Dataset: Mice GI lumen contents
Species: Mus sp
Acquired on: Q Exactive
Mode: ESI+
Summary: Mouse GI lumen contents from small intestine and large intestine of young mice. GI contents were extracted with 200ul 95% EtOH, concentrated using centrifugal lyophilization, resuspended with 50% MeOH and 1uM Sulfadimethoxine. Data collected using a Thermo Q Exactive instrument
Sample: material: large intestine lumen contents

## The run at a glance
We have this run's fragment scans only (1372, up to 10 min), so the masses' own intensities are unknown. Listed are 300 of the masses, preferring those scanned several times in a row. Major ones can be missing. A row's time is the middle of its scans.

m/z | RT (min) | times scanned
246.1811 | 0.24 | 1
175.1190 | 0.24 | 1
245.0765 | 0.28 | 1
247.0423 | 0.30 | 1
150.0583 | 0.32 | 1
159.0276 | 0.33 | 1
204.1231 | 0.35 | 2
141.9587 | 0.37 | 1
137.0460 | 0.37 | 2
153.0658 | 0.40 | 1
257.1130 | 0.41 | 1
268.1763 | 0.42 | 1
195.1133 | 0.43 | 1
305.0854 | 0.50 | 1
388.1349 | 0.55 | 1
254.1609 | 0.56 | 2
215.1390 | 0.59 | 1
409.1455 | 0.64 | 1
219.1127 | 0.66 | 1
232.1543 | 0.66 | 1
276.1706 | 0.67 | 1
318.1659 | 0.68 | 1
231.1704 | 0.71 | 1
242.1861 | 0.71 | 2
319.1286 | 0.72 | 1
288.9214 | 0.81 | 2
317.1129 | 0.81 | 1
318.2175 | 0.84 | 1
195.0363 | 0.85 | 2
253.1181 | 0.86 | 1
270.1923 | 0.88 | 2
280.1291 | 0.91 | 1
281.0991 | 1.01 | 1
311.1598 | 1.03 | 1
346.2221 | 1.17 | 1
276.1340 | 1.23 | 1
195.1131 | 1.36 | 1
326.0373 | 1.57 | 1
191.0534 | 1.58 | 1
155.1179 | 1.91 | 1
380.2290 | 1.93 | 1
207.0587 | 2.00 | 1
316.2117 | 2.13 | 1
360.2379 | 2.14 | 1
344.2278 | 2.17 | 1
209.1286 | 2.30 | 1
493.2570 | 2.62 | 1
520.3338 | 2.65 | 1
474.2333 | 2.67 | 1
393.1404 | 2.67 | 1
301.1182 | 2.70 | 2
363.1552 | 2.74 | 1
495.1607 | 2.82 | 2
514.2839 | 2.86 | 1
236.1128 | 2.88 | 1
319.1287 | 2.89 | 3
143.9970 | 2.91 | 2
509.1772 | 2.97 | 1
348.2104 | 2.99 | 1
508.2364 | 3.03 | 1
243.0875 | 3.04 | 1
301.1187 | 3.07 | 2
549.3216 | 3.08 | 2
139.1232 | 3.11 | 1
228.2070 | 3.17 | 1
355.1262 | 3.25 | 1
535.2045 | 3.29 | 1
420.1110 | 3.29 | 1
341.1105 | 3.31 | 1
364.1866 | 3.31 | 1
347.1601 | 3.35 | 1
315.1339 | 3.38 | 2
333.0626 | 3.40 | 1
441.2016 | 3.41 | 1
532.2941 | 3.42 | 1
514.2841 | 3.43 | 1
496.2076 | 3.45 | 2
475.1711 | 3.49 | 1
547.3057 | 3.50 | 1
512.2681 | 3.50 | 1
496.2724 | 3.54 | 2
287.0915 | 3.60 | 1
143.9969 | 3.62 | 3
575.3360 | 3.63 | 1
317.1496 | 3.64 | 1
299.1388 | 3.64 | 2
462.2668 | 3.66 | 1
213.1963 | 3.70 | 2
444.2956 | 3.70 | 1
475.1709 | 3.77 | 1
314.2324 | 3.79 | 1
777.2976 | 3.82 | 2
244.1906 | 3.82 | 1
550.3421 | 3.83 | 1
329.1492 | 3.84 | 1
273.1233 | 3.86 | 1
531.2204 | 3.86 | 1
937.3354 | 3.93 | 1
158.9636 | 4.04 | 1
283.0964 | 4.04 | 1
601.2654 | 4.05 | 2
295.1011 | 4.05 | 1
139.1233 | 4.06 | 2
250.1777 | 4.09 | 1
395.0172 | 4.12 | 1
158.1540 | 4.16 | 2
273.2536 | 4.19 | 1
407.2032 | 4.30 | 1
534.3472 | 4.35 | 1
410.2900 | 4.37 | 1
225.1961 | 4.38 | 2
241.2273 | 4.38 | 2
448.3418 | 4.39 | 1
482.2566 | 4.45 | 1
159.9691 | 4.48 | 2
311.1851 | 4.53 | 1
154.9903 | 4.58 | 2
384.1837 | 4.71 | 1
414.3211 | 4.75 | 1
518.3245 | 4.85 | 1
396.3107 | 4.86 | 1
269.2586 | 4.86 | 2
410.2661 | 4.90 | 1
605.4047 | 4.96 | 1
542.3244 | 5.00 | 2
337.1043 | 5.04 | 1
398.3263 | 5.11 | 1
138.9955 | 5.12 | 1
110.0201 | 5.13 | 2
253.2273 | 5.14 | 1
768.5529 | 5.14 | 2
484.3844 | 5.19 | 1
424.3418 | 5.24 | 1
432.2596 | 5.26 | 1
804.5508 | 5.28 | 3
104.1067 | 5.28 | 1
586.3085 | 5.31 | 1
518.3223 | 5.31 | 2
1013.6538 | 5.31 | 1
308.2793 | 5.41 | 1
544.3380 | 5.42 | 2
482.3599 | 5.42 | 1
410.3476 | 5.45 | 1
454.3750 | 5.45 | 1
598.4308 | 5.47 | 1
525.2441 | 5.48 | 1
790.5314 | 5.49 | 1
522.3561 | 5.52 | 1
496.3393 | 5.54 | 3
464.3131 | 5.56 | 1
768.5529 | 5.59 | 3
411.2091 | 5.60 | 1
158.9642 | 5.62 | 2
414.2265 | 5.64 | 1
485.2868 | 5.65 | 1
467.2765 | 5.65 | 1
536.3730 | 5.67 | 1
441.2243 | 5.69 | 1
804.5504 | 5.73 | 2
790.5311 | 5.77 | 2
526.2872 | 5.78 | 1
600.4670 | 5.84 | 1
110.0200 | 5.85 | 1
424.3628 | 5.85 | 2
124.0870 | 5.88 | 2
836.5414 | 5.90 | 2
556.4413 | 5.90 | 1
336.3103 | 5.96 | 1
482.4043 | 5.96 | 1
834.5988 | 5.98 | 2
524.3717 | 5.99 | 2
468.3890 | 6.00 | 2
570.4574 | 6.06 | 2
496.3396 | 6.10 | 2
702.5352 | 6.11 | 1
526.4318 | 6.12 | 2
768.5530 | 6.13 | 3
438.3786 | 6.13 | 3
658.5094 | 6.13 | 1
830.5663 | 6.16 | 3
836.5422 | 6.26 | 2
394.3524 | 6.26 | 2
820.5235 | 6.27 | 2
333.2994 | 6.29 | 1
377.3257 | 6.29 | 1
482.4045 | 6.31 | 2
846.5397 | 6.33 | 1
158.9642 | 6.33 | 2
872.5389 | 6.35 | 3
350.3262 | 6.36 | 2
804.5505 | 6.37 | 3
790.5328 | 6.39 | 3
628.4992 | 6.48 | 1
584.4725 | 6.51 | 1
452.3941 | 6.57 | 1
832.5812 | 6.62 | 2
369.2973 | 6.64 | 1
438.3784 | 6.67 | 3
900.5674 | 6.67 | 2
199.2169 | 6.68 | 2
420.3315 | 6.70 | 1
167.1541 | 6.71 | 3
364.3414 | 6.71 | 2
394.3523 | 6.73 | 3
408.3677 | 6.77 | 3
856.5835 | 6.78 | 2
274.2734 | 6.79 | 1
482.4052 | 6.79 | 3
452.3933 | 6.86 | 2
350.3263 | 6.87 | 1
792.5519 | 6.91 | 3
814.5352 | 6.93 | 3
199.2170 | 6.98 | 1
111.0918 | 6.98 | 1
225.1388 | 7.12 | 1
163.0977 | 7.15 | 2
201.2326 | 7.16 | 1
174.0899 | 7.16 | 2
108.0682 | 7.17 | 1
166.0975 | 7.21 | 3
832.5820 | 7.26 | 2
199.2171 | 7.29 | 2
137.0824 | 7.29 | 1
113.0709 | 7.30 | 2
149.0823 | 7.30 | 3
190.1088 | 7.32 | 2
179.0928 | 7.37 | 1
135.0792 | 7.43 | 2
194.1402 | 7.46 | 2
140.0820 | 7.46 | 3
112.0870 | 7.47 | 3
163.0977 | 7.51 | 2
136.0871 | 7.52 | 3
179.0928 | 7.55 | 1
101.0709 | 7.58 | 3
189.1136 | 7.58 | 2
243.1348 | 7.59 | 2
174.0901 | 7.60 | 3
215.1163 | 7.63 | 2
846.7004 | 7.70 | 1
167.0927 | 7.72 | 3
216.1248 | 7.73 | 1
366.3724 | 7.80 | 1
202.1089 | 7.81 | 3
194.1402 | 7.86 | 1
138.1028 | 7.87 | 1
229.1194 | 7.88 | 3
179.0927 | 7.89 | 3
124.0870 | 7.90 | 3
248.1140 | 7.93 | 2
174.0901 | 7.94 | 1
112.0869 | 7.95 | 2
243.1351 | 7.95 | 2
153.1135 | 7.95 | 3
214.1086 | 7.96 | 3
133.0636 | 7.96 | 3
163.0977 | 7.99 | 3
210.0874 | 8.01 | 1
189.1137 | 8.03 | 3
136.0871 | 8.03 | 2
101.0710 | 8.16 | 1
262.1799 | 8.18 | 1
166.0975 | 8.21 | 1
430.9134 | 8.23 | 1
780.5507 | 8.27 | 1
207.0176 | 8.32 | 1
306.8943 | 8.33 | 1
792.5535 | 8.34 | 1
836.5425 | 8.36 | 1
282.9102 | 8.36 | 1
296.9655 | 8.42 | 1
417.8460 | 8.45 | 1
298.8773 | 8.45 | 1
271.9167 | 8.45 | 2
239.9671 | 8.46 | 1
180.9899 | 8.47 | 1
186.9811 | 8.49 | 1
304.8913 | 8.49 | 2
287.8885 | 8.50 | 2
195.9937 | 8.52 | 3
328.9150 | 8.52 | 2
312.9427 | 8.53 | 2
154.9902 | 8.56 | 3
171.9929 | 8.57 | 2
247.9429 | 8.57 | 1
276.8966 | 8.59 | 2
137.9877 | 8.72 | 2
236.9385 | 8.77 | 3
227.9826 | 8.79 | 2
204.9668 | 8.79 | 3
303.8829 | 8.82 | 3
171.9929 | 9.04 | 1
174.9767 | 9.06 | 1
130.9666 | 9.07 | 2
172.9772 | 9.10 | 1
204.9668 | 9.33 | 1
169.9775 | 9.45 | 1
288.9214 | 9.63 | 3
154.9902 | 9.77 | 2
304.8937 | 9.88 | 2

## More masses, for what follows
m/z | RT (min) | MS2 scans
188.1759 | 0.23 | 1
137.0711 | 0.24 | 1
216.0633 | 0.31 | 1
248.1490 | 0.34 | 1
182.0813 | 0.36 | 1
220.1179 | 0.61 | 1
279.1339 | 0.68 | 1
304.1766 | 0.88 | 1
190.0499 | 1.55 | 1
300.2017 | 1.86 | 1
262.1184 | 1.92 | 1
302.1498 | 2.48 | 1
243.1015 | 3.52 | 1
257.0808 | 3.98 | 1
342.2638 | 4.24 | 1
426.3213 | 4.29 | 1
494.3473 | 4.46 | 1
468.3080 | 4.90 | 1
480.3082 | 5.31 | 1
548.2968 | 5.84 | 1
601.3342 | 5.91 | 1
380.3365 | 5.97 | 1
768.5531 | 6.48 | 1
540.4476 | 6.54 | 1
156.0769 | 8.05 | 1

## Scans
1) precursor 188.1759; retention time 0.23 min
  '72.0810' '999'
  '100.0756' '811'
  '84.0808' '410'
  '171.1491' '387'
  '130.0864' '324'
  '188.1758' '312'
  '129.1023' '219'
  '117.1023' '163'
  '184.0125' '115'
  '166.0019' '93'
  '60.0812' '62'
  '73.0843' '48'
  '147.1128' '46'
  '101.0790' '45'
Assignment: Level 2: N1-Acetylspermidine | C9H21N3O | [M+H]+ | CC(=O)NCCCNCCCCN. Belongs to Carboximidic acids and derivatives.
Fragment ions: 60.0812: C3H10N+ loss of C6H12N2O | 72.0810: C4H10N+ (piece *CCCCN) | 84.0808: C5H10N+ loss of C4H12N2O | 100.0756: C5H10NO+ (piece *CCCNC(C)=O) | 117.1023: C5H13N2O+ (piece *NCCCNC(C)=O) | 129.1023: C6H13N2O+ (piece *CNCCCNC(C)=O) | 171.1491: C9H19N2O+ loss of NH3 | 188.1758: C9H22N3O+ (precursor)

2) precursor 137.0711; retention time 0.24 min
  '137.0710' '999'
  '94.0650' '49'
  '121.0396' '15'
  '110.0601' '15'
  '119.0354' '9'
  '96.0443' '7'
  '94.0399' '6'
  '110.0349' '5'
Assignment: [M]+ of C7H9N2O, probably 1-Methylnicotinamide, C[n+]1cccc(C(N)=O)c1. Likely class: Pyridines and derivatives.
Fragment ions: 94.0650: C6H8N+ loss of HNCO | 96.0443: C5H6NO+ loss of C2H3N | 110.0601: C6H8NO+ loss of HCN | 121.0396: C6H5N2O+ loss of CH4 | 137.0710: C7H9N2O+ (precursor)
Possible structures for C7H9N2O [M]+ (probability): 1-Methylnicotinamide, C[n+]1cccc(C(N)=O)c1, p=82% | not listed, p=18%

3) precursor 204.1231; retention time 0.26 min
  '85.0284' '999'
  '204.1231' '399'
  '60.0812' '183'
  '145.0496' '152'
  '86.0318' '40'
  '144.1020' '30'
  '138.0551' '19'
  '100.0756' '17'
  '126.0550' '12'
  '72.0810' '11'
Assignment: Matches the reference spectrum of Acetylcarnitine. Formula C9H18NO4, ion [M]+, structure CC(=O)OC(CC(=O)O)C[N+](C)(C)C. A positional isomer or stereoisomer could give the same spectrum. Compound class: Lipids and lipid-like molecules / Fatty Acyls.
Fragment ions: 60.0812: C3H10N+ protonated trimethylamine | 85.0284: C4H5O2+ acylcarnitine marker | 144.1020: C7H14NO2+ loss of C2H4O2 | 145.0496: C6H9O4+ (piece *CC(CC(=O)O)OC(C)=O) | 204.1231: C9H18NO4+ (precursor)

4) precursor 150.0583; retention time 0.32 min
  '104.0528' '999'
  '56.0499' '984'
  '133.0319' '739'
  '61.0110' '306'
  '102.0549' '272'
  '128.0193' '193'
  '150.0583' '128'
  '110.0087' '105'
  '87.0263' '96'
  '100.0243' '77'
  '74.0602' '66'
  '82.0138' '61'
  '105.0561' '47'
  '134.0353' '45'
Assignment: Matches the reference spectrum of Methionine. Formula C5H11NO2S, ion [M+H]+, structure CSCCC(N)C(=O)O. Isomers are not excluded. Belongs to Organic acids and derivatives > Carboxylic acids and derivatives.
Fragment ions: 56.0499: C3H6N+ loss of C2H6O2S | 61.0110: C2H5S+ loss of C3H7NO2 | 74.0602: C3H8NO+ loss of C2H4OS | 87.0263: C4H7S+ loss of CH5NO2 | 102.0549: C4H8NO2+ loss of CH4S | 104.0528: C4H10NS+ loss of CH2O2 | 133.0319: C5H9O2S+ loss of NH3 | 150.0583: C5H12NO2S+ (precursor)

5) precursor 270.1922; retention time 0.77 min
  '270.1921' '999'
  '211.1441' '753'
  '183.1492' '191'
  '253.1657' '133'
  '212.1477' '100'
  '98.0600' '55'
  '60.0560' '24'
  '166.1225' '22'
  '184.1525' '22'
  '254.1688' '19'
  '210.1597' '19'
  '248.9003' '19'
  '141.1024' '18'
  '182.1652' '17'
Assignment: [M+H]+ of C12H23N5O2; a weak lead is cyclo(L-Leu-Arg), CC(C)CC1NC(=O)C(CCCNC(=N)N)NC1=O or something close to it. Likely class: Carboxylic acids and derivatives.
Fragment ions: 98.0600: C5H8NO+ loss of C7H16N4O | 183.1492: C10H19N2O+ loss of C2H5N3O | 211.1441: C11H19N2O2+ loss of CH5N3 | 253.1657: C12H21N4O2+ loss of NH3 | 270.1921: C12H24N5O2+ (precursor)
Possible structures for C12H23N5O2 [M+H]+ (probability): cyclo(L-Leu-Arg), CC(C)CC1NC(=O)C(CCCNC(=N)N)NC1=O, p=36% | CCC(C)C1NC(=O)C(CCCNC(=N)N)NC1=O (in silico), p=8% | not listed, p=56%

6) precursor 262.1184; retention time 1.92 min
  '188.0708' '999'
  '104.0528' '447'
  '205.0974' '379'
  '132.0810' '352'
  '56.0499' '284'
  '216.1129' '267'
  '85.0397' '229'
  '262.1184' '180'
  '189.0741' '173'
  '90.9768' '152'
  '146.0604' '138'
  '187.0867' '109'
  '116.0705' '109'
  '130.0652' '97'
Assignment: [M+H]+ of C13H15N3O3; probably Glycyl-tryptophan, NCC(=O)NC(Cc1c[nH]c2ccccc12)C(=O)O or a near isomer. Likely class: Carboxylic acids and derivatives.
Fragment ions: 56.0499: C3H6N+ | 85.0397: C3H5N2O+ loss of C10H11NO2 | 116.0705: C5H10NO2+ loss of C8H6N2O | 130.0652: C9H8N+ loss of C4H8N2O3 | 132.0810: C9H10N+ loss of C4H6N2O3 | 146.0604: C9H8NO+ loss of C4H8N2O2 | 187.0867: C11H11N2O+ loss of C2H5NO2 | 188.0708: C11H10NO2+ loss of C2H6N2O | 205.0974: C11H13N2O2+ loss of C2H3NO | 216.1129: C12H14N3O+ loss of CH2O2 | 262.1184: C13H16N3O3+ (precursor)

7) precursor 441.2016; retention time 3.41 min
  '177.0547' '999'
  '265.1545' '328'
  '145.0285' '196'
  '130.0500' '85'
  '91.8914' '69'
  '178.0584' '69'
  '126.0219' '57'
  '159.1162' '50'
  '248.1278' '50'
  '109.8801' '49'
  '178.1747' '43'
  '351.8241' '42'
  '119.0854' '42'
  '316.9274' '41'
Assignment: [M+H]+ of C24H28N2O6, probably Diferuloyl putrescine, COc1cc(C=CC(=O)NCCCCNC(=O)C=Cc2ccc(O)c(OC)c2)ccc1O. Likely class: Cinnamic acids and derivatives.
Fragment ions: 119.0854: C9H11+ | 130.0500: C5H8NO3+ | 145.0285: C9H5O2+ | 159.1162: C12H15+ | 177.0547: C10H9O3+ feruloyl acylium | 248.1278: C14H18NO3+ (piece *CCCCNC(=O)C=Cc1ccc(O)c(OC)c1) | 265.1545: C14H21N2O3+ (piece *NCCCCNC(=O)C=Cc1ccc(O)c(OC)c1)
Possible structures for C24H28N2O6 [M+H]+ (probability): Diferuloyl putrescine, COc1cc(C=CC(=O)NCCCCNC(=O)C=Cc2ccc(O)c(OC)c2)ccc1O, p=75% | not listed, p=25%

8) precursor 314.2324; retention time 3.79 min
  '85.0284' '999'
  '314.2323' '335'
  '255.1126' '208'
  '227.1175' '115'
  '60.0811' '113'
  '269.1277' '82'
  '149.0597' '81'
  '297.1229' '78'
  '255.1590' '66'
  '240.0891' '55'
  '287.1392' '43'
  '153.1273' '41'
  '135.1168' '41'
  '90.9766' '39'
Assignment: acylcarnitine; CAR 10:1; C17H31NO4; [M+H]+. The chain is known only by its carbons and double bonds.
Fragment ions: 60.0811: C3H10N+ | 85.0284: C4H5O2+ | 135.1168: C10H15+ loss of C7H17NO4 | 149.0597: C9H9O2+ | 153.1273: C10H17O+ loss of C7H15NO3 | 255.1590: C14H23O4+ loss of C3H9N | 314.2323: C17H32NO4+ (precursor)

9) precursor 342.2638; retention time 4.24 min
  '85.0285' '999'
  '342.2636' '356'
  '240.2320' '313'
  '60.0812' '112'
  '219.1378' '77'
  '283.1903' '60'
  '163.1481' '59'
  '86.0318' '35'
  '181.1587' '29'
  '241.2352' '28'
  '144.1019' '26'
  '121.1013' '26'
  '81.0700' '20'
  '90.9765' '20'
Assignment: Level 3: CAR 12:1 | C19H35NO4 | [M+H]+.
Fragment ions: 60.0812: C3H10N+ | 85.0285: C4H5O2+ | 163.1481: C12H19+ loss of C7H17NO4 | 240.2320: C15H30NO+ loss of C4H6O3 | 283.1903: C16H27O4+ loss of C3H9N | 342.2636: C19H36NO4+ (precursor)

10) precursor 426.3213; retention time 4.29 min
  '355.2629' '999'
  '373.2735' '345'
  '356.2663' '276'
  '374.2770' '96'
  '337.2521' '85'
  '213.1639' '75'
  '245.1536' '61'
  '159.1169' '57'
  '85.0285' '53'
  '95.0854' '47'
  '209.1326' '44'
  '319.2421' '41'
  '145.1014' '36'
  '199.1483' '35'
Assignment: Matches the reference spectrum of cholic acid. Formula C24H40O5, ion [M+NH4]+, structure CC(CCC(=O)O)C1CCC2C3C(O)CC4CC(O)CCC4(C)C3CC(O)C12C. Compound class: Lipids and lipid-like molecules / Steroids and steroid derivatives.
Fragment ions: 95.0854: C7H11+ | 145.1014: C11H13+ | 159.1169: C12H15+ | 199.1483: C15H19+ | 209.1326: C16H17+ | 213.1639: C16H21+ | 337.2521: C24H33O+ | 355.2629: C24H35O2+ | 373.2735: C24H37O3+ loss of 2 H2O + NH3

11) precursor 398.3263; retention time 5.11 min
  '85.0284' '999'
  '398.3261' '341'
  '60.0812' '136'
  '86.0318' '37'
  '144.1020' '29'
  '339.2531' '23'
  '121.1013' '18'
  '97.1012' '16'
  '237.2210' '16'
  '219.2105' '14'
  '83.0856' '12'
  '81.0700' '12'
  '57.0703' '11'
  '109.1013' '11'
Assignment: [M+H]+ of CAR 16:1, C23H43NO4 (rule-based lipid annotation). Double-bond position and branching are not determined.
Fragment ions: 60.0812: C3H10N+ | 85.0284: C4H5O2+ | 398.3261: C23H44NO4+ (precursor)

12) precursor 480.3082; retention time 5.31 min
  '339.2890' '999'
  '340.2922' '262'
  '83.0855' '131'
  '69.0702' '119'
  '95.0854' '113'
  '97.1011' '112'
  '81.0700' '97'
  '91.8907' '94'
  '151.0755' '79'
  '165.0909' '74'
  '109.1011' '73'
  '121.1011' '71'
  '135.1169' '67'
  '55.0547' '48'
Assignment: LPE 18:1, C23H46NO7P, [M+H]+; lysophosphatidylethanolamine by its class-specific fragments.
Fragment ions: 55.0547: C4H7+ | 69.0702: C5H9+ | 81.0700: C6H9+ | 83.0855: C6H11+ | 95.0854: C7H11+ | 97.1011: C7H13+ | 109.1011: C8H13+ | 121.1011: C9H13+ | 135.1169: C10H15+ | 151.0755: C9H11O2+ | 165.0909: C10H13O2+ | 339.2890: C21H39O3+ loss of C2H8NO4P

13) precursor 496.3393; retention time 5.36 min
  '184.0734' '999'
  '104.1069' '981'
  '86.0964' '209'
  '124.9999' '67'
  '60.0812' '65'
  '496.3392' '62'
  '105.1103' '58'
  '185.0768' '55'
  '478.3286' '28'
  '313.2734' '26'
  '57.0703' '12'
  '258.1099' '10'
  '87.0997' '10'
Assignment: Level 3: LPC 16:0 | C24H50NO7P | [M+H]+. The spectrum gives chain length, not branching or attachment site.
Fragment ions: 60.0812: C3H10N+ | 86.0964: C5H12N+ | 104.1069: C5H14NO+ | 124.9999: C2H6O4P+ | 184.0734: C5H15NO4P+ | 496.3392: C24H51NO7P+ (precursor)

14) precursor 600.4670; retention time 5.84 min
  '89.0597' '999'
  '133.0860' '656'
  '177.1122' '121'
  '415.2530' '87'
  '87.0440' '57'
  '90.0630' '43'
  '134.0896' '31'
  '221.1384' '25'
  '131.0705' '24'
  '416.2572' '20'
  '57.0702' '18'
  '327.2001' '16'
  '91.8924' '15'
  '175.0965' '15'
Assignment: [M+NH4]+ of C30H62O10; probably Polidocanol, CCCCCCCCCCCCOCCOCCOCCOCCOCCOCCOCCOCCOCCO or a near isomer. Likely class: Organooxygen compounds.
Fragment ions: 87.0440: C4H7O2+ | 89.0597: C4H9O2+ | 133.0860: C6H13O3+ | 177.1122: C8H17O4+ | 415.2530: C18H39O10+ loss of C12H27N

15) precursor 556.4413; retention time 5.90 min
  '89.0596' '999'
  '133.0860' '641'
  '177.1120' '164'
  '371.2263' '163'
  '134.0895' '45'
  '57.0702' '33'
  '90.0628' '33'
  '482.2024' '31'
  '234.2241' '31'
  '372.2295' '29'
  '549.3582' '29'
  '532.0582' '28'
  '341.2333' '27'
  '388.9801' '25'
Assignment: [M+NH4]+ of C28H58O9; probably Octaethylene glycol monododecyl ether, CCCCCCCCCCCCOCCOCCOCCOCCOCCOCCOCCOCCO or a near isomer. Likely class: Organooxygen compounds.
Fragment ions: 89.0596: C4H9O2+ | 133.0860: C6H13O3+ | 177.1120: C8H17O4+ | 371.2263: C16H35O9+ loss of C12H27N

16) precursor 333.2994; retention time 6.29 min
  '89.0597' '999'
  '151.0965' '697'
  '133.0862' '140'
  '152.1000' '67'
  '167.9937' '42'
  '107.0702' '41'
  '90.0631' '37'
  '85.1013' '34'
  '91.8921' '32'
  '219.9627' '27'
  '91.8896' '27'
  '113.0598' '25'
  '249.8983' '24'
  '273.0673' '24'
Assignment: [M+H]+ of C19H40O4; a weak lead is 2-[2-(2-tridecoxyethoxy)ethoxy]ethanol, CCCCCCCCCCCCCOCCOCCOCCO or something close to it. Likely class: Organooxygen compounds.
Fragment ions: 107.0702: C4H11O3+ | 151.0965: C6H15O4+ loss of C13H26

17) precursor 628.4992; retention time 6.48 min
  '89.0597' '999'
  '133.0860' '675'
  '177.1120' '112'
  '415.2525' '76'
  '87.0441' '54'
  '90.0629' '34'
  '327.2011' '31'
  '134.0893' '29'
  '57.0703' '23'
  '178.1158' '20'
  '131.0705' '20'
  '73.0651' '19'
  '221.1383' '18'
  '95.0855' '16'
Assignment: [M+NH4]+ of C32H66O10; a weak lead is CCCCCCCCCCCCCCOCCOCCOCCOCCOCCOCCOCCOCCOCCO or something close to it. Likely class: Organooxygen compounds.
Fragment ions: 87.0441: C4H7O2+ | 89.0597: C4H9O2+ | 133.0860: C6H13O3+ | 177.1120: C8H17O4+ | 415.2525: C18H39O10+

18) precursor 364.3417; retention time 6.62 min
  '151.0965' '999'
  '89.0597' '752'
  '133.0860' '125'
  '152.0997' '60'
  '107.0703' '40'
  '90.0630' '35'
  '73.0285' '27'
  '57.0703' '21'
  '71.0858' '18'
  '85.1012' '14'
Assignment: [M+NH4]+ of C20H42O4; a weak lead is 2-[2-(2-tetradecoxyethoxy)ethoxy]ethanol, CCCCCCCCCCCCCCOCCOCCOCCO or something close to it. Likely class: Organooxygen compounds.
Fragment ions: 151.0965: C6H15O4+

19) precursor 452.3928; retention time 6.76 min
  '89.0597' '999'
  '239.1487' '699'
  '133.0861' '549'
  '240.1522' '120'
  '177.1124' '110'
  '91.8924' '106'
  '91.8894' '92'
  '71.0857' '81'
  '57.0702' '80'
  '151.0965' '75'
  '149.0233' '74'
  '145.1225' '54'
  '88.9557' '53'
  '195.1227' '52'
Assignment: [M+NH4]+ of C24H50O6; probably CCCCCCCCCCCCCCOCCOCCOCCOCCOCCO or a near isomer. Likely class: Organooxygen compounds.
Fragment ions: 57.0702: C4H9+ | 71.0857: C5H11+ | 145.1225: C8H17O2+ | 151.0965: C6H15O4+ | 195.1227: C8H19O5+ | 239.1487: C10H23O6+

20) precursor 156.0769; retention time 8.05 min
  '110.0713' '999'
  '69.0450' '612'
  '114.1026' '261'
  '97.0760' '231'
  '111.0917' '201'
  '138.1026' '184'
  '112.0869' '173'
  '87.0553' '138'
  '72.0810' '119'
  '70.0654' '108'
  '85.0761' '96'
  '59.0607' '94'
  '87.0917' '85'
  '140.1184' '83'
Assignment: Tentatively histidine, NC(Cc1c[nH]cn1)C(=O)O (C6H9N3O2, [M+H]+).
Fragment ions: 59.0607: C2H7N2+ loss of C4H3NO2 | 69.0450: C3H5N2+ loss of C3H5NO2 | 70.0654: C4H8N+ loss of C2H2N2O2 | 72.0810: C4H10N+ loss of C2N2O2 | 85.0761: C4H9N2+ loss of C2HNO2 | 87.0553: C3H7N2O+ loss of C3H3NO | 97.0760: C5H9N2+ loss of CHNO2 | 110.0713: C5H8N3+ loss of CH2O2 | 112.0869: C5H10N3+ loss of CO2
Possible structures for C6H9N3O2 [M+H]+ (probability): histidine, NC(Cc1c[nH]cn1)C(=O)O, p=63% | not listed, p=37%

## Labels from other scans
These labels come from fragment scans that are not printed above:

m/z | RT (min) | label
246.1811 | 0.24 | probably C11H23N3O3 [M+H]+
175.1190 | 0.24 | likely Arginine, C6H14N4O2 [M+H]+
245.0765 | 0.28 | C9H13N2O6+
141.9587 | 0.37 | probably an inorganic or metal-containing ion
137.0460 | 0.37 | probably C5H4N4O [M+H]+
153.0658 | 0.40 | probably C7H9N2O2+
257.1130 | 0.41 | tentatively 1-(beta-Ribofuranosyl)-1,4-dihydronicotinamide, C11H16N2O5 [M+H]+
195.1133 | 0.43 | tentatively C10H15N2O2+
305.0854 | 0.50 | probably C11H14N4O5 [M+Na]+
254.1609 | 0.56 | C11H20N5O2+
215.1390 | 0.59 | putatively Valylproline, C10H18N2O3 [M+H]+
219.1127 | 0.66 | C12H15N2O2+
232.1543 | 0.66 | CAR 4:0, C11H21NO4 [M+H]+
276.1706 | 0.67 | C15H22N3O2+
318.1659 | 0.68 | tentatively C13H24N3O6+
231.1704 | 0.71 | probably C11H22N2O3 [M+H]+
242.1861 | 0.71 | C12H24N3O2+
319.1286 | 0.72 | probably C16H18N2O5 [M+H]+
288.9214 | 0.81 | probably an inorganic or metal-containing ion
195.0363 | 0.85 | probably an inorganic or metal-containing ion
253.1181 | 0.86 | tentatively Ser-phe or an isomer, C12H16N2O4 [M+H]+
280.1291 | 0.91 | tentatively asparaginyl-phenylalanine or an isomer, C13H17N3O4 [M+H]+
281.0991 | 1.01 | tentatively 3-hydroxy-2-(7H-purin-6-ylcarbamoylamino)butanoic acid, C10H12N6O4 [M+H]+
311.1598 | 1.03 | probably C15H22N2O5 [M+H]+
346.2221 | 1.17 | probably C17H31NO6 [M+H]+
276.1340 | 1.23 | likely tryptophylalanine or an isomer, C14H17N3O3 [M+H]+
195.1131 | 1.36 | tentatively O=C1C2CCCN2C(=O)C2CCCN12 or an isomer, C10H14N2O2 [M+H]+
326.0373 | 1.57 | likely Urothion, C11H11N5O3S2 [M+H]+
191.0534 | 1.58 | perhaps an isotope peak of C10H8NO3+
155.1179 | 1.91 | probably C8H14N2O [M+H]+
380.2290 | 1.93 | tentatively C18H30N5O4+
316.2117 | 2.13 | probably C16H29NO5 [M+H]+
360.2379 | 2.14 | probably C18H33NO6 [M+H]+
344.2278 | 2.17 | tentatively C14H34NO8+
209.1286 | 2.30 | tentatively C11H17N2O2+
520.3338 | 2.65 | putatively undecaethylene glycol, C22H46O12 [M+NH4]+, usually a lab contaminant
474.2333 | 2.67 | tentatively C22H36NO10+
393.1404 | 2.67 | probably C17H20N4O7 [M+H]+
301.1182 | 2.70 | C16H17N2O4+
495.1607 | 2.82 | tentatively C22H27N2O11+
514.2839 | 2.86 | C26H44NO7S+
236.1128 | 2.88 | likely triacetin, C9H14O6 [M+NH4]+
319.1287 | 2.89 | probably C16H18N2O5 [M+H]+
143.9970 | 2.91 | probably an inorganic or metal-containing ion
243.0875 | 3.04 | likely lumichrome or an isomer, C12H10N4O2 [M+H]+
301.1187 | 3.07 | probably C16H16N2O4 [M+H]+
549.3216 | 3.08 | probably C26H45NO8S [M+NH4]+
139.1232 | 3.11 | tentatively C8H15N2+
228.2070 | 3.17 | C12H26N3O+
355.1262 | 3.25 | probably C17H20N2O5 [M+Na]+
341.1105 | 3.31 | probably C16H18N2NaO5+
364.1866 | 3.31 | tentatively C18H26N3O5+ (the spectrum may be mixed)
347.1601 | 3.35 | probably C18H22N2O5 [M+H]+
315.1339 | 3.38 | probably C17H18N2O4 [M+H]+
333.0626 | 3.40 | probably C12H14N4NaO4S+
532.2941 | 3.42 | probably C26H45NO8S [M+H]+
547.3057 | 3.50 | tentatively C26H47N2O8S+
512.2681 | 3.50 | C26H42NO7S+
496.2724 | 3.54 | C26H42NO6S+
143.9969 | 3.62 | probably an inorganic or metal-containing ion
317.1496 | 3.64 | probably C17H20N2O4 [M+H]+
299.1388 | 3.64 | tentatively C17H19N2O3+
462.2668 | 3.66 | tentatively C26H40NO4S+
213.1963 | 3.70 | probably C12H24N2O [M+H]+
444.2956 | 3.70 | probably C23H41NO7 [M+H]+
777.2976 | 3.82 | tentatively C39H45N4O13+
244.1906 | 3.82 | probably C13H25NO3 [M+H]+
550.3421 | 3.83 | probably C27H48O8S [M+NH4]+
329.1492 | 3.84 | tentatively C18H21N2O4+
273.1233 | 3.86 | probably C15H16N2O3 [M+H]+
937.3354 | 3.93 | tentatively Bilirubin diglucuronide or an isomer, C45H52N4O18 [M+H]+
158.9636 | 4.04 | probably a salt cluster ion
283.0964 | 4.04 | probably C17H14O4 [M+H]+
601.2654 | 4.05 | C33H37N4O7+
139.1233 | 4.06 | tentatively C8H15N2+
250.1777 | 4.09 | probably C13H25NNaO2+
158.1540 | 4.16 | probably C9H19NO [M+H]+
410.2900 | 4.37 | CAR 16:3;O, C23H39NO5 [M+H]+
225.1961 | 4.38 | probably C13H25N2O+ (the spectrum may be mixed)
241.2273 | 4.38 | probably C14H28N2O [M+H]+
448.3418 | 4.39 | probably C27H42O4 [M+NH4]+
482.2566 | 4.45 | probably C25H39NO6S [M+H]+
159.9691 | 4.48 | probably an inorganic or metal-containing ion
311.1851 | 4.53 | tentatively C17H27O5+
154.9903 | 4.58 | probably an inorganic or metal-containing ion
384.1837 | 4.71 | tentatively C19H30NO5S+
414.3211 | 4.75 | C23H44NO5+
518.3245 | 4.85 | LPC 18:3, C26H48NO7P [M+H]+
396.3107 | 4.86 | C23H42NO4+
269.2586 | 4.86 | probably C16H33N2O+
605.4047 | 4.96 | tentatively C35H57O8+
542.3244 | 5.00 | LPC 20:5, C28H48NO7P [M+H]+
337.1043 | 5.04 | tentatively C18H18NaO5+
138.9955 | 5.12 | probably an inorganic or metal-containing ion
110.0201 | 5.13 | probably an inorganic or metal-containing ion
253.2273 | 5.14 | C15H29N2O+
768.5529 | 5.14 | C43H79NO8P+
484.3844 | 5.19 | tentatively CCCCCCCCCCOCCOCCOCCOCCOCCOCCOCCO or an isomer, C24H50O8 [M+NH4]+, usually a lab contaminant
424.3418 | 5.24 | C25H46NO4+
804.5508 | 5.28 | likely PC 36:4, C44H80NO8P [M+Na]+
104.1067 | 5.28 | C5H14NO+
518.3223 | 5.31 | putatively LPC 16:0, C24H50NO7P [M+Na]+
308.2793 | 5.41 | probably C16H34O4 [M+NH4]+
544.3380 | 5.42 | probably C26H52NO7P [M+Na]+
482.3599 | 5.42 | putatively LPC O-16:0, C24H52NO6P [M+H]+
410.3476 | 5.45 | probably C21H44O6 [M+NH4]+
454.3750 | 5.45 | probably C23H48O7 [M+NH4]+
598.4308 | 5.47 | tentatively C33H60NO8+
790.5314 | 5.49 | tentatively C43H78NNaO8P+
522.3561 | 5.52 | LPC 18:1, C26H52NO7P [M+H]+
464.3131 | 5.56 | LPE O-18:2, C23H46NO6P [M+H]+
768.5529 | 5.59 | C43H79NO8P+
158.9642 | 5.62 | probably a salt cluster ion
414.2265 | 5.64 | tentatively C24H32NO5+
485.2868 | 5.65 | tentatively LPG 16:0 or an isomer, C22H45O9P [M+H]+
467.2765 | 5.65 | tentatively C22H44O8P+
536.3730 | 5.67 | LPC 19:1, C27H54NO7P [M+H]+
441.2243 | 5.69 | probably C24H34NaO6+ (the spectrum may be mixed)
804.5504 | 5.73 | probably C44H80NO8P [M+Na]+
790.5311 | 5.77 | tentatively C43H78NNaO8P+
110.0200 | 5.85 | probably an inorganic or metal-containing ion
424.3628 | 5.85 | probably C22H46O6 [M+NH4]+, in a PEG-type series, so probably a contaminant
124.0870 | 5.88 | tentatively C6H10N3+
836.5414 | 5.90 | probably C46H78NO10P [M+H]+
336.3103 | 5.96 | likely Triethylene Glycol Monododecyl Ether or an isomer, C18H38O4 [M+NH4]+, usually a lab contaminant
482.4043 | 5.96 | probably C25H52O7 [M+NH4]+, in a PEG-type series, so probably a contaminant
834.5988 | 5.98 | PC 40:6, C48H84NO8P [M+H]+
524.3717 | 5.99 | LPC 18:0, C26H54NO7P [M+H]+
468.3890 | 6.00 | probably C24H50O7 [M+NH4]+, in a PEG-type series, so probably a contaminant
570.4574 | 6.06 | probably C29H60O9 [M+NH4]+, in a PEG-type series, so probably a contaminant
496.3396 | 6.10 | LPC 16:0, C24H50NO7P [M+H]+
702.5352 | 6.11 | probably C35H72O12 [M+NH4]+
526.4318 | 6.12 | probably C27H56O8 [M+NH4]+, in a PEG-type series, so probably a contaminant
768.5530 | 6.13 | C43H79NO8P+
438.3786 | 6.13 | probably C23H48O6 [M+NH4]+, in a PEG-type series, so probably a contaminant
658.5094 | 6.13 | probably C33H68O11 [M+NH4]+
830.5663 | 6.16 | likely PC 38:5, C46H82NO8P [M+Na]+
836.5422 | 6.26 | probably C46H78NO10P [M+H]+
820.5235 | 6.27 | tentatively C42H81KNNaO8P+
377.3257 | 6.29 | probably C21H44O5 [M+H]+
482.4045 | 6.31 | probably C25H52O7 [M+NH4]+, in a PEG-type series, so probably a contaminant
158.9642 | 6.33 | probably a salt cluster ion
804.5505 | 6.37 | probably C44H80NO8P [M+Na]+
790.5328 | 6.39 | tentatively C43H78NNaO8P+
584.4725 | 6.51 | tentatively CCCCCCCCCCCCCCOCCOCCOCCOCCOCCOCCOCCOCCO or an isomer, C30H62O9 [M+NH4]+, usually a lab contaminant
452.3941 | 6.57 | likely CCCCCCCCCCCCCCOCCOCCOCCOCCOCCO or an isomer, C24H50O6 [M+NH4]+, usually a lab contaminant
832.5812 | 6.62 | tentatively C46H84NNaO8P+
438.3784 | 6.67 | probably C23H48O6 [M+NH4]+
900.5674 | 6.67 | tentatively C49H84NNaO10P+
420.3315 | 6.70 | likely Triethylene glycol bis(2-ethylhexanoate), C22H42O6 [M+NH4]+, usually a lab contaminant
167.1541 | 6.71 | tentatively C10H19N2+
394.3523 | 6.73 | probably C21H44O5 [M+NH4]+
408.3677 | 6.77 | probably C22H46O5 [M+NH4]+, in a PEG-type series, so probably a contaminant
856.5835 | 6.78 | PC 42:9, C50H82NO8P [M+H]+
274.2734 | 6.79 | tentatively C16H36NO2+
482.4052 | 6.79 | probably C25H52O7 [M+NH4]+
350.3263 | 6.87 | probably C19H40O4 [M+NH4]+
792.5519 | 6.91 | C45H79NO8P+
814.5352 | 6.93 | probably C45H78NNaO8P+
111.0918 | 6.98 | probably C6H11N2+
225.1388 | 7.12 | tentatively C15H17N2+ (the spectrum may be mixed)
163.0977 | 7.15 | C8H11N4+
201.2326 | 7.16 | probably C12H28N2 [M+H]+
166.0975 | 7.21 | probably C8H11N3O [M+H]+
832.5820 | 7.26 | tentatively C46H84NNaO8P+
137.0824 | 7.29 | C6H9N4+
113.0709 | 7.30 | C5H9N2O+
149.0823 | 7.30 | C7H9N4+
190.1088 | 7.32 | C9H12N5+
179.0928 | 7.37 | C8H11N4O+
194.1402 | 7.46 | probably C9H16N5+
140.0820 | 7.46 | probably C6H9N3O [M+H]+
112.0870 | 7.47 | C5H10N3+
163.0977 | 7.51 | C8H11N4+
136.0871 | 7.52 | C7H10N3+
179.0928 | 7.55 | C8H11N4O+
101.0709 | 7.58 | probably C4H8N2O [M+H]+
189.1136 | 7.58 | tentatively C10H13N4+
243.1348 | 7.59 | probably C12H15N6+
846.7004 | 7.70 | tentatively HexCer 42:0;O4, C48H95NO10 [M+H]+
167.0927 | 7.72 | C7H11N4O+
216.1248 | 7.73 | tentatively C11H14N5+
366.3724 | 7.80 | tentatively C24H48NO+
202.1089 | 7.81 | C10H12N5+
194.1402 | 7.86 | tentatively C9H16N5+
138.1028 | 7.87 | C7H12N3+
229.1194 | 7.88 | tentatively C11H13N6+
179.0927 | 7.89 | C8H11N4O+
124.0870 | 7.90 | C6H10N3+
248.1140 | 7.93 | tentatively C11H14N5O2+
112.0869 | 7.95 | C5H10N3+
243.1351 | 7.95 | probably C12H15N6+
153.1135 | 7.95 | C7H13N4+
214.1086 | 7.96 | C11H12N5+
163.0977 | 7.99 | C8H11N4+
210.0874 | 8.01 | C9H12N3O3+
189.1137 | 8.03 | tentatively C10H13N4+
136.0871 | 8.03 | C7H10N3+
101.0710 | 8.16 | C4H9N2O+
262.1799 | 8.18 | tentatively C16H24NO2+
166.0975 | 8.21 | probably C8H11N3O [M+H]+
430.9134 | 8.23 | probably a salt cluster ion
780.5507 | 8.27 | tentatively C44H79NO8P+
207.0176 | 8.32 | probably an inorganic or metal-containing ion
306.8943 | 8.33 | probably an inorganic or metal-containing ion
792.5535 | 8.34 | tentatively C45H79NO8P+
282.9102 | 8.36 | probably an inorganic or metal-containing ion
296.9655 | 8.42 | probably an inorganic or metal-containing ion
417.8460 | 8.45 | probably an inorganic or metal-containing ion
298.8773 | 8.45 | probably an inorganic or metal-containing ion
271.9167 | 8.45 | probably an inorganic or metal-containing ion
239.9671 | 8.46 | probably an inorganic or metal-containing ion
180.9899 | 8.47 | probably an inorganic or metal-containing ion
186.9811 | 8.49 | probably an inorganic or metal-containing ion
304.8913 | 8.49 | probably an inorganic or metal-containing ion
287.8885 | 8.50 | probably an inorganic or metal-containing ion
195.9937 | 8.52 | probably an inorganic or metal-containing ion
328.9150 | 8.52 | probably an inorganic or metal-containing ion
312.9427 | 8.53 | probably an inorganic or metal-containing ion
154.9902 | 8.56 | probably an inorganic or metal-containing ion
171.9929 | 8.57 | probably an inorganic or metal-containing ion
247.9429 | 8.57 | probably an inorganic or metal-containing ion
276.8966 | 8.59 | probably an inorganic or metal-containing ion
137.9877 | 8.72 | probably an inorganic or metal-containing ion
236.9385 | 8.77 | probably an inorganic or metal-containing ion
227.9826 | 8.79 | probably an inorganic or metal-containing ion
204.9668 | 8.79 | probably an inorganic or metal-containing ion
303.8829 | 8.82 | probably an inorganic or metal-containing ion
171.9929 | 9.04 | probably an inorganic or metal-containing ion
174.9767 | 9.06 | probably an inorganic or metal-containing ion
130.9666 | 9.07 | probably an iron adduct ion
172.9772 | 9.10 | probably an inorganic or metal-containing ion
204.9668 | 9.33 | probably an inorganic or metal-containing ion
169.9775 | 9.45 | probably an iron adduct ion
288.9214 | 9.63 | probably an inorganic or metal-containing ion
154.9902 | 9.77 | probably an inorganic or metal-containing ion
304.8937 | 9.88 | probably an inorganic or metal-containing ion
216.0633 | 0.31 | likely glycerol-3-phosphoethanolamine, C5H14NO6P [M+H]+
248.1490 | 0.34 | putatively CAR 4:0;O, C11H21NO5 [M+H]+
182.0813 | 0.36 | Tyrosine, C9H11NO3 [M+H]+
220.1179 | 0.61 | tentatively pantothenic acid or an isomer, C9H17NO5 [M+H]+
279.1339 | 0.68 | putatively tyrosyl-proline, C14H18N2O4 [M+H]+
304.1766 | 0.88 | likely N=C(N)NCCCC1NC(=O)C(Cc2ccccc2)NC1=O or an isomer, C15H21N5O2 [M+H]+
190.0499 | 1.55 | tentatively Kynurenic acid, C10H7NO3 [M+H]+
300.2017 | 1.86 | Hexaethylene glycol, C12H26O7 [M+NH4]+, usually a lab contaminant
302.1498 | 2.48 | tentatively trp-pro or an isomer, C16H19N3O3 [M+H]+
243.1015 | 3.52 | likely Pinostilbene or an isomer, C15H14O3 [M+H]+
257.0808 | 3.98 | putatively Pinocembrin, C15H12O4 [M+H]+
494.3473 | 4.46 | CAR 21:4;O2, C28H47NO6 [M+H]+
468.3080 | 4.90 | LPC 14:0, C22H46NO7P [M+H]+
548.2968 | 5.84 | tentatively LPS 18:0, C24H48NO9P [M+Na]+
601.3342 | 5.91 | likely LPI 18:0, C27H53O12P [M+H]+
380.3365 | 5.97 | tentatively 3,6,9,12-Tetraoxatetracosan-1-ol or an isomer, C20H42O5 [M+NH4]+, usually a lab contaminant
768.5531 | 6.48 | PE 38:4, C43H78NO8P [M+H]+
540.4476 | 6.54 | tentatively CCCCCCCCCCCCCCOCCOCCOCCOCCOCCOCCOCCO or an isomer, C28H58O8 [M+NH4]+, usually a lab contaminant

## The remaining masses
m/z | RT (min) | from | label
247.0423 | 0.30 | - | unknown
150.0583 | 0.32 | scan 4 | putatively Methionine, C5H11NO2S [M+H]+
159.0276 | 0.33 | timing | probably [M+Na]+ of the molecule that gives 137.0460 (C5H4N4O)
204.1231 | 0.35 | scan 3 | putatively Acetylcarnitine, C9H18NO4 [M]+
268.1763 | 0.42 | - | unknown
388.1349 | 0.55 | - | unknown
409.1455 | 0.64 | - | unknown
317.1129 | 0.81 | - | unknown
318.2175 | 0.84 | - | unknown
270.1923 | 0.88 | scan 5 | tentatively cyclo(L-Leu-Arg) or an isomer, C12H23N5O2 [M+H]+
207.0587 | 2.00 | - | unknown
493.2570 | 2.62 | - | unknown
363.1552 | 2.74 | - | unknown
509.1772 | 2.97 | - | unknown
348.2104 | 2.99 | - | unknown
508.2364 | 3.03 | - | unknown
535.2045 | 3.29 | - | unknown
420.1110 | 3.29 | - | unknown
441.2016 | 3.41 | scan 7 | likely Diferuloyl putrescine, C24H28N2O6 [M+H]+
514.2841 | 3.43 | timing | probably [M+H-H2O]+ of the molecule that gives 532.2941 (C26H45NO8S)
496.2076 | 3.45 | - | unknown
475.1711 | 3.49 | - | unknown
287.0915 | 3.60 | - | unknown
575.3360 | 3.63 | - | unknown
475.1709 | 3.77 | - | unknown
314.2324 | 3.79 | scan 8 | CAR 10:1, C17H31NO4 [M+H]+
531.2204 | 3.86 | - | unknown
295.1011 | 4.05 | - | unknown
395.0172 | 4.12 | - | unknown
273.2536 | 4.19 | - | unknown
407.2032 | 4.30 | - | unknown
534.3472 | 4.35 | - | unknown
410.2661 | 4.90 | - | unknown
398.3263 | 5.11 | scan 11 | CAR 16:1, C23H43NO4 [M+H]+
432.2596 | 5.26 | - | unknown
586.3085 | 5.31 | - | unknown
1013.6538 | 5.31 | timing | probably [2M+Na]+ of the molecule that gives 518.3223 (putatively LPC 16:0)
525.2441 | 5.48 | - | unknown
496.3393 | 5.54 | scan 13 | LPC 16:0, C24H50NO7P [M+H]+
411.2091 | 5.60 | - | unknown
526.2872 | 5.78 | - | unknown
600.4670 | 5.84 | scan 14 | likely Polidocanol or an isomer, C30H62O10 [M+NH4]+, usually a lab contaminant
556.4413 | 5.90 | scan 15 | likely Octaethylene glycol monododecyl ether or an isomer, C28H58O9 [M+NH4]+, usually a lab contaminant
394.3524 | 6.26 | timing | probably [M+NH4]+ of the molecule that gives 377.3257 (C21H44O5)
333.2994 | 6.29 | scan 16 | tentatively 2-[2-(2-tridecoxyethoxy)ethoxy]ethanol or an isomer, C19H40O4 [M+H]+, usually a lab contaminant
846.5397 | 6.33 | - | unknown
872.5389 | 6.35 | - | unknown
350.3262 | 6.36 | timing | probably [M+NH4]+ of the molecule that gives 333.2994 (tentatively 2-[2-(2-tridecoxyethoxy)ethoxy]ethanol or an isomer), usually a lab contaminant
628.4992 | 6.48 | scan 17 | tentatively CCCCCCCCCCCCCCOCCOCCOCCOCCOCCOCCOCCOCCOCCO or an isomer, C32H66O10 [M+NH4]+, usually a lab contaminant
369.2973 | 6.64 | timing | probably [M+Na]+ of the molecule that gives 364.3414 (tentatively 2-[2-(2-tetradecoxyethoxy)ethoxy]ethanol or an isomer), usually a lab contaminant
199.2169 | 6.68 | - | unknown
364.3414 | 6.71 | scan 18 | tentatively 2-[2-(2-tetradecoxyethoxy)ethoxy]ethanol or an isomer, C20H42O4 [M+NH4]+, usually a lab contaminant
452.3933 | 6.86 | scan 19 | likely CCCCCCCCCCCCCCOCCOCCOCCOCCOCCO or an isomer, C24H50O6 [M+NH4]+, usually a lab contaminant
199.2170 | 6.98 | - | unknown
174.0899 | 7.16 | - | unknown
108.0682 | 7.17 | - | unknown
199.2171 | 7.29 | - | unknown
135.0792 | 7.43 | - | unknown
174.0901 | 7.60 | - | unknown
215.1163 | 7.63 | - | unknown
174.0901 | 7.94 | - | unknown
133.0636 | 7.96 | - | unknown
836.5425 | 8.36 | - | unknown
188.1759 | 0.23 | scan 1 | putatively N1-Acetylspermidine, C9H21N3O [M+H]+
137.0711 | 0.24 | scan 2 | likely 1-Methylnicotinamide, C7H9N2O [M]+
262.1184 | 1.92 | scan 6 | likely Glycyl-tryptophan or an isomer, C13H15N3O3 [M+H]+
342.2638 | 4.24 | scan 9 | CAR 12:1, C19H35NO4 [M+H]+
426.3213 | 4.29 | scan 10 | putatively cholic acid, C24H40O5 [M+NH4]+
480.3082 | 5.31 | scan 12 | LPE 18:1, C23H46NO7P [M+H]+
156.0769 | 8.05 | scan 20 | tentatively histidine, C6H9N3O2 [M+H]+

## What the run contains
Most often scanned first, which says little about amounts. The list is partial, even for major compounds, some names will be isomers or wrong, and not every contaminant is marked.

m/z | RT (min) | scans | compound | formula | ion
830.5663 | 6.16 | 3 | likely PC 38:5 | C46H82NO8P | [M+Na]+
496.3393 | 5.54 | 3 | LPC 16:0 | C24H50NO7P | [M+H]+
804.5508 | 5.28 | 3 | likely PC 36:4 | C44H80NO8P | [M+Na]+
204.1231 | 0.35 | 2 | putatively Acetylcarnitine | C9H18NO4 | [M]+
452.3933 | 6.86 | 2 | likely CCCCCCCCCCCCCCOCCOCCOCCOCCOCCO or an isomer, usually a lab contaminant | C24H50O6 | [M+NH4]+
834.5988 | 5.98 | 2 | PC 40:6 | C48H84NO8P | [M+H]+
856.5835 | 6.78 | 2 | PC 42:9 | C50H82NO8P | [M+H]+
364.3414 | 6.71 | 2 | tentatively 2-[2-(2-tetradecoxyethoxy)ethoxy]ethanol or an isomer, usually a lab contaminant | C20H42O4 | [M+NH4]+
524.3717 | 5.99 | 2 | LPC 18:0 | C26H54NO7P | [M+H]+
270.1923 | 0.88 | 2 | tentatively cyclo(L-Leu-Arg) or an isomer | C12H23N5O2 | [M+H]+
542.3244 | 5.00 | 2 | LPC 20:5 | C28H48NO7P | [M+H]+
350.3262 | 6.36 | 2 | tentatively 2-[2-(2-tridecoxyethoxy)ethoxy]ethanol or an isomer, usually a lab contaminant | C19H40O4 | probably [M+NH4]+
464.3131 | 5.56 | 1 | LPE O-18:2 | C23H46NO6P | [M+H]+
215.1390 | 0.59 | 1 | putatively Valylproline | C10H18N2O3 | [M+H]+
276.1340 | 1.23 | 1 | likely tryptophylalanine or an isomer | C14H17N3O3 | [M+H]+
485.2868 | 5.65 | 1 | tentatively LPG 16:0 or an isomer | C22H45O9P | [M+H]+
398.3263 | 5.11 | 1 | CAR 16:1 | C23H43NO4 | [M+H]+
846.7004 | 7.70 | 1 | tentatively HexCer 42:0;O4 | C48H95NO10 | [M+H]+
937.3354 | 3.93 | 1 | tentatively Bilirubin diglucuronide or an isomer | C45H52N4O18 | [M+H]+
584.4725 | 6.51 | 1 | tentatively CCCCCCCCCCCCCCOCCOCCOCCOCCOCCOCCOCCOCCO or an isomer, usually a lab contaminant | C30H62O9 | [M+NH4]+
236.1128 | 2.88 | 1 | likely triacetin | C9H14O6 | [M+NH4]+
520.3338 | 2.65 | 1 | putatively undecaethylene glycol, usually a lab contaminant | C22H46O12 | [M+NH4]+
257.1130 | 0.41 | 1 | tentatively 1-(beta-Ribofuranosyl)-1,4-dihydronicotinamide | C11H16N2O5 | [M+H]+
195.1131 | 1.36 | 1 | tentatively O=C1C2CCCN2C(=O)C2CCCN12 or an isomer | C10H14N2O2 | [M+H]+
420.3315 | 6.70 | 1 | likely Triethylene glycol bis(2-ethylhexanoate), usually a lab contaminant | C22H42O6 | [M+NH4]+
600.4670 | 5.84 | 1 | likely Polidocanol or an isomer, usually a lab contaminant | C30H62O10 | [M+NH4]+
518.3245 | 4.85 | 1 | LPC 18:3 | C26H48NO7P | [M+H]+
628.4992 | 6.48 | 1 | tentatively CCCCCCCCCCCCCCOCCOCCOCCOCCOCCOCCOCCOCCOCCO or an isomer, usually a lab contaminant | C32H66O10 | [M+NH4]+
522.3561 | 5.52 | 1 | LPC 18:1 | C26H52NO7P | [M+H]+
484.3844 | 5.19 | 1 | tentatively CCCCCCCCCCOCCOCCOCCOCCOCCOCCOCCO or an isomer, usually a lab contaminant | C24H50O8 | [M+NH4]+
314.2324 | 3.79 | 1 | CAR 10:1 | C17H31NO4 | [M+H]+
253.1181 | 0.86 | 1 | tentatively Ser-phe or an isomer | C12H16N2O4 | [M+H]+
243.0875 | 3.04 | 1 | likely lumichrome or an isomer | C12H10N4O2 | [M+H]+
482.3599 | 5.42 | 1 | putatively LPC O-16:0 | C24H52NO6P | [M+H]+
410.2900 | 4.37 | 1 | CAR 16:3;O | C23H39NO5 | [M+H]+
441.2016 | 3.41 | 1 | likely Diferuloyl putrescine | C24H28N2O6 | [M+H]+
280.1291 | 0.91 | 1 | tentatively asparaginyl-phenylalanine or an isomer | C13H17N3O4 | [M+H]+
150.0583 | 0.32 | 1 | putatively Methionine | C5H11NO2S | [M+H]+
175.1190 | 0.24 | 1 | likely Arginine | C6H14N4O2 | [M+H]+
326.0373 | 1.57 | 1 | likely Urothion | C11H11N5O3S2 | [M+H]+
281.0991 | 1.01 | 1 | tentatively 3-hydroxy-2-(7H-purin-6-ylcarbamoylamino)butanoic acid | C10H12N6O4 | [M+H]+
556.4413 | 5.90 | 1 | likely Octaethylene glycol monododecyl ether or an isomer, usually a lab contaminant | C28H58O9 | [M+NH4]+
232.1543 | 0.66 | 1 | CAR 4:0 | C11H21NO4 | [M+H]+
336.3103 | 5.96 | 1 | likely Triethylene Glycol Monododecyl Ether or an isomer, usually a lab contaminant | C18H38O4 | [M+NH4]+
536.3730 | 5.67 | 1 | LPC 19:1 | C27H54NO7P | [M+H]+
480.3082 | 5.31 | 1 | LPE 18:1 | C23H46NO7P | [M+H]+
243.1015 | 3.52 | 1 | likely Pinostilbene or an isomer | C15H14O3 | [M+H]+
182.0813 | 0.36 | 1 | Tyrosine | C9H11NO3 | [M+H]+
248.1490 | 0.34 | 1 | putatively CAR 4:0;O | C11H21NO5 | [M+H]+
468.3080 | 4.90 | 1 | LPC 14:0 | C22H46NO7P | [M+H]+
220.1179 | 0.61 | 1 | tentatively pantothenic acid or an isomer | C9H17NO5 | [M+H]+
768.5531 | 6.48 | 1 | PE 38:4 | C43H78NO8P | [M+H]+
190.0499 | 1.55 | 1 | tentatively Kynurenic acid | C10H7NO3 | [M+H]+
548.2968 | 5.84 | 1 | tentatively LPS 18:0 | C24H48NO9P | [M+Na]+
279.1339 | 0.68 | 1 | putatively tyrosyl-proline | C14H18N2O4 | [M+H]+
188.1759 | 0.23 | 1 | putatively N1-Acetylspermidine | C9H21N3O | [M+H]+
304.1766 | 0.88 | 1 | likely N=C(N)NCCCC1NC(=O)C(Cc2ccccc2)NC1=O or an isomer | C15H21N5O2 | [M+H]+
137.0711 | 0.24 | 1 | likely 1-Methylnicotinamide | C7H9N2O | [M]+
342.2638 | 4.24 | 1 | CAR 12:1 | C19H35NO4 | [M+H]+
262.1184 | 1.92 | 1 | likely Glycyl-tryptophan or an isomer | C13H15N3O3 | [M+H]+
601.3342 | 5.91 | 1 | likely LPI 18:0 | C27H53O12P | [M+H]+
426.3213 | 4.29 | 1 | putatively cholic acid | C24H40O5 | [M+NH4]+
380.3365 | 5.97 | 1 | tentatively 3,6,9,12-Tetraoxatetracosan-1-ol or an isomer, usually a lab contaminant | C20H42O5 | [M+NH4]+
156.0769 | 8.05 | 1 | tentatively histidine | C6H9N3O2 | [M+H]+
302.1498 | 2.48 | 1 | tentatively trp-pro or an isomer | C16H19N3O3 | [M+H]+
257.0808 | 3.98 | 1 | putatively Pinocembrin | C15H12O4 | [M+H]+
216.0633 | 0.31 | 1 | likely glycerol-3-phosphoethanolamine | C5H14NO6P | [M+H]+
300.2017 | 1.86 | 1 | Hexaethylene glycol, usually a lab contaminant | C12H26O7 | [M+NH4]+
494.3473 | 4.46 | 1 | CAR 21:4;O2 | C28H47NO6 | [M+H]+
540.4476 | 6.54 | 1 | tentatively CCCCCCCCCCCCCCOCCOCCOCCOCCOCCOCCOCCO or an isomer, usually a lab contaminant | C28H58O8 | [M+NH4]+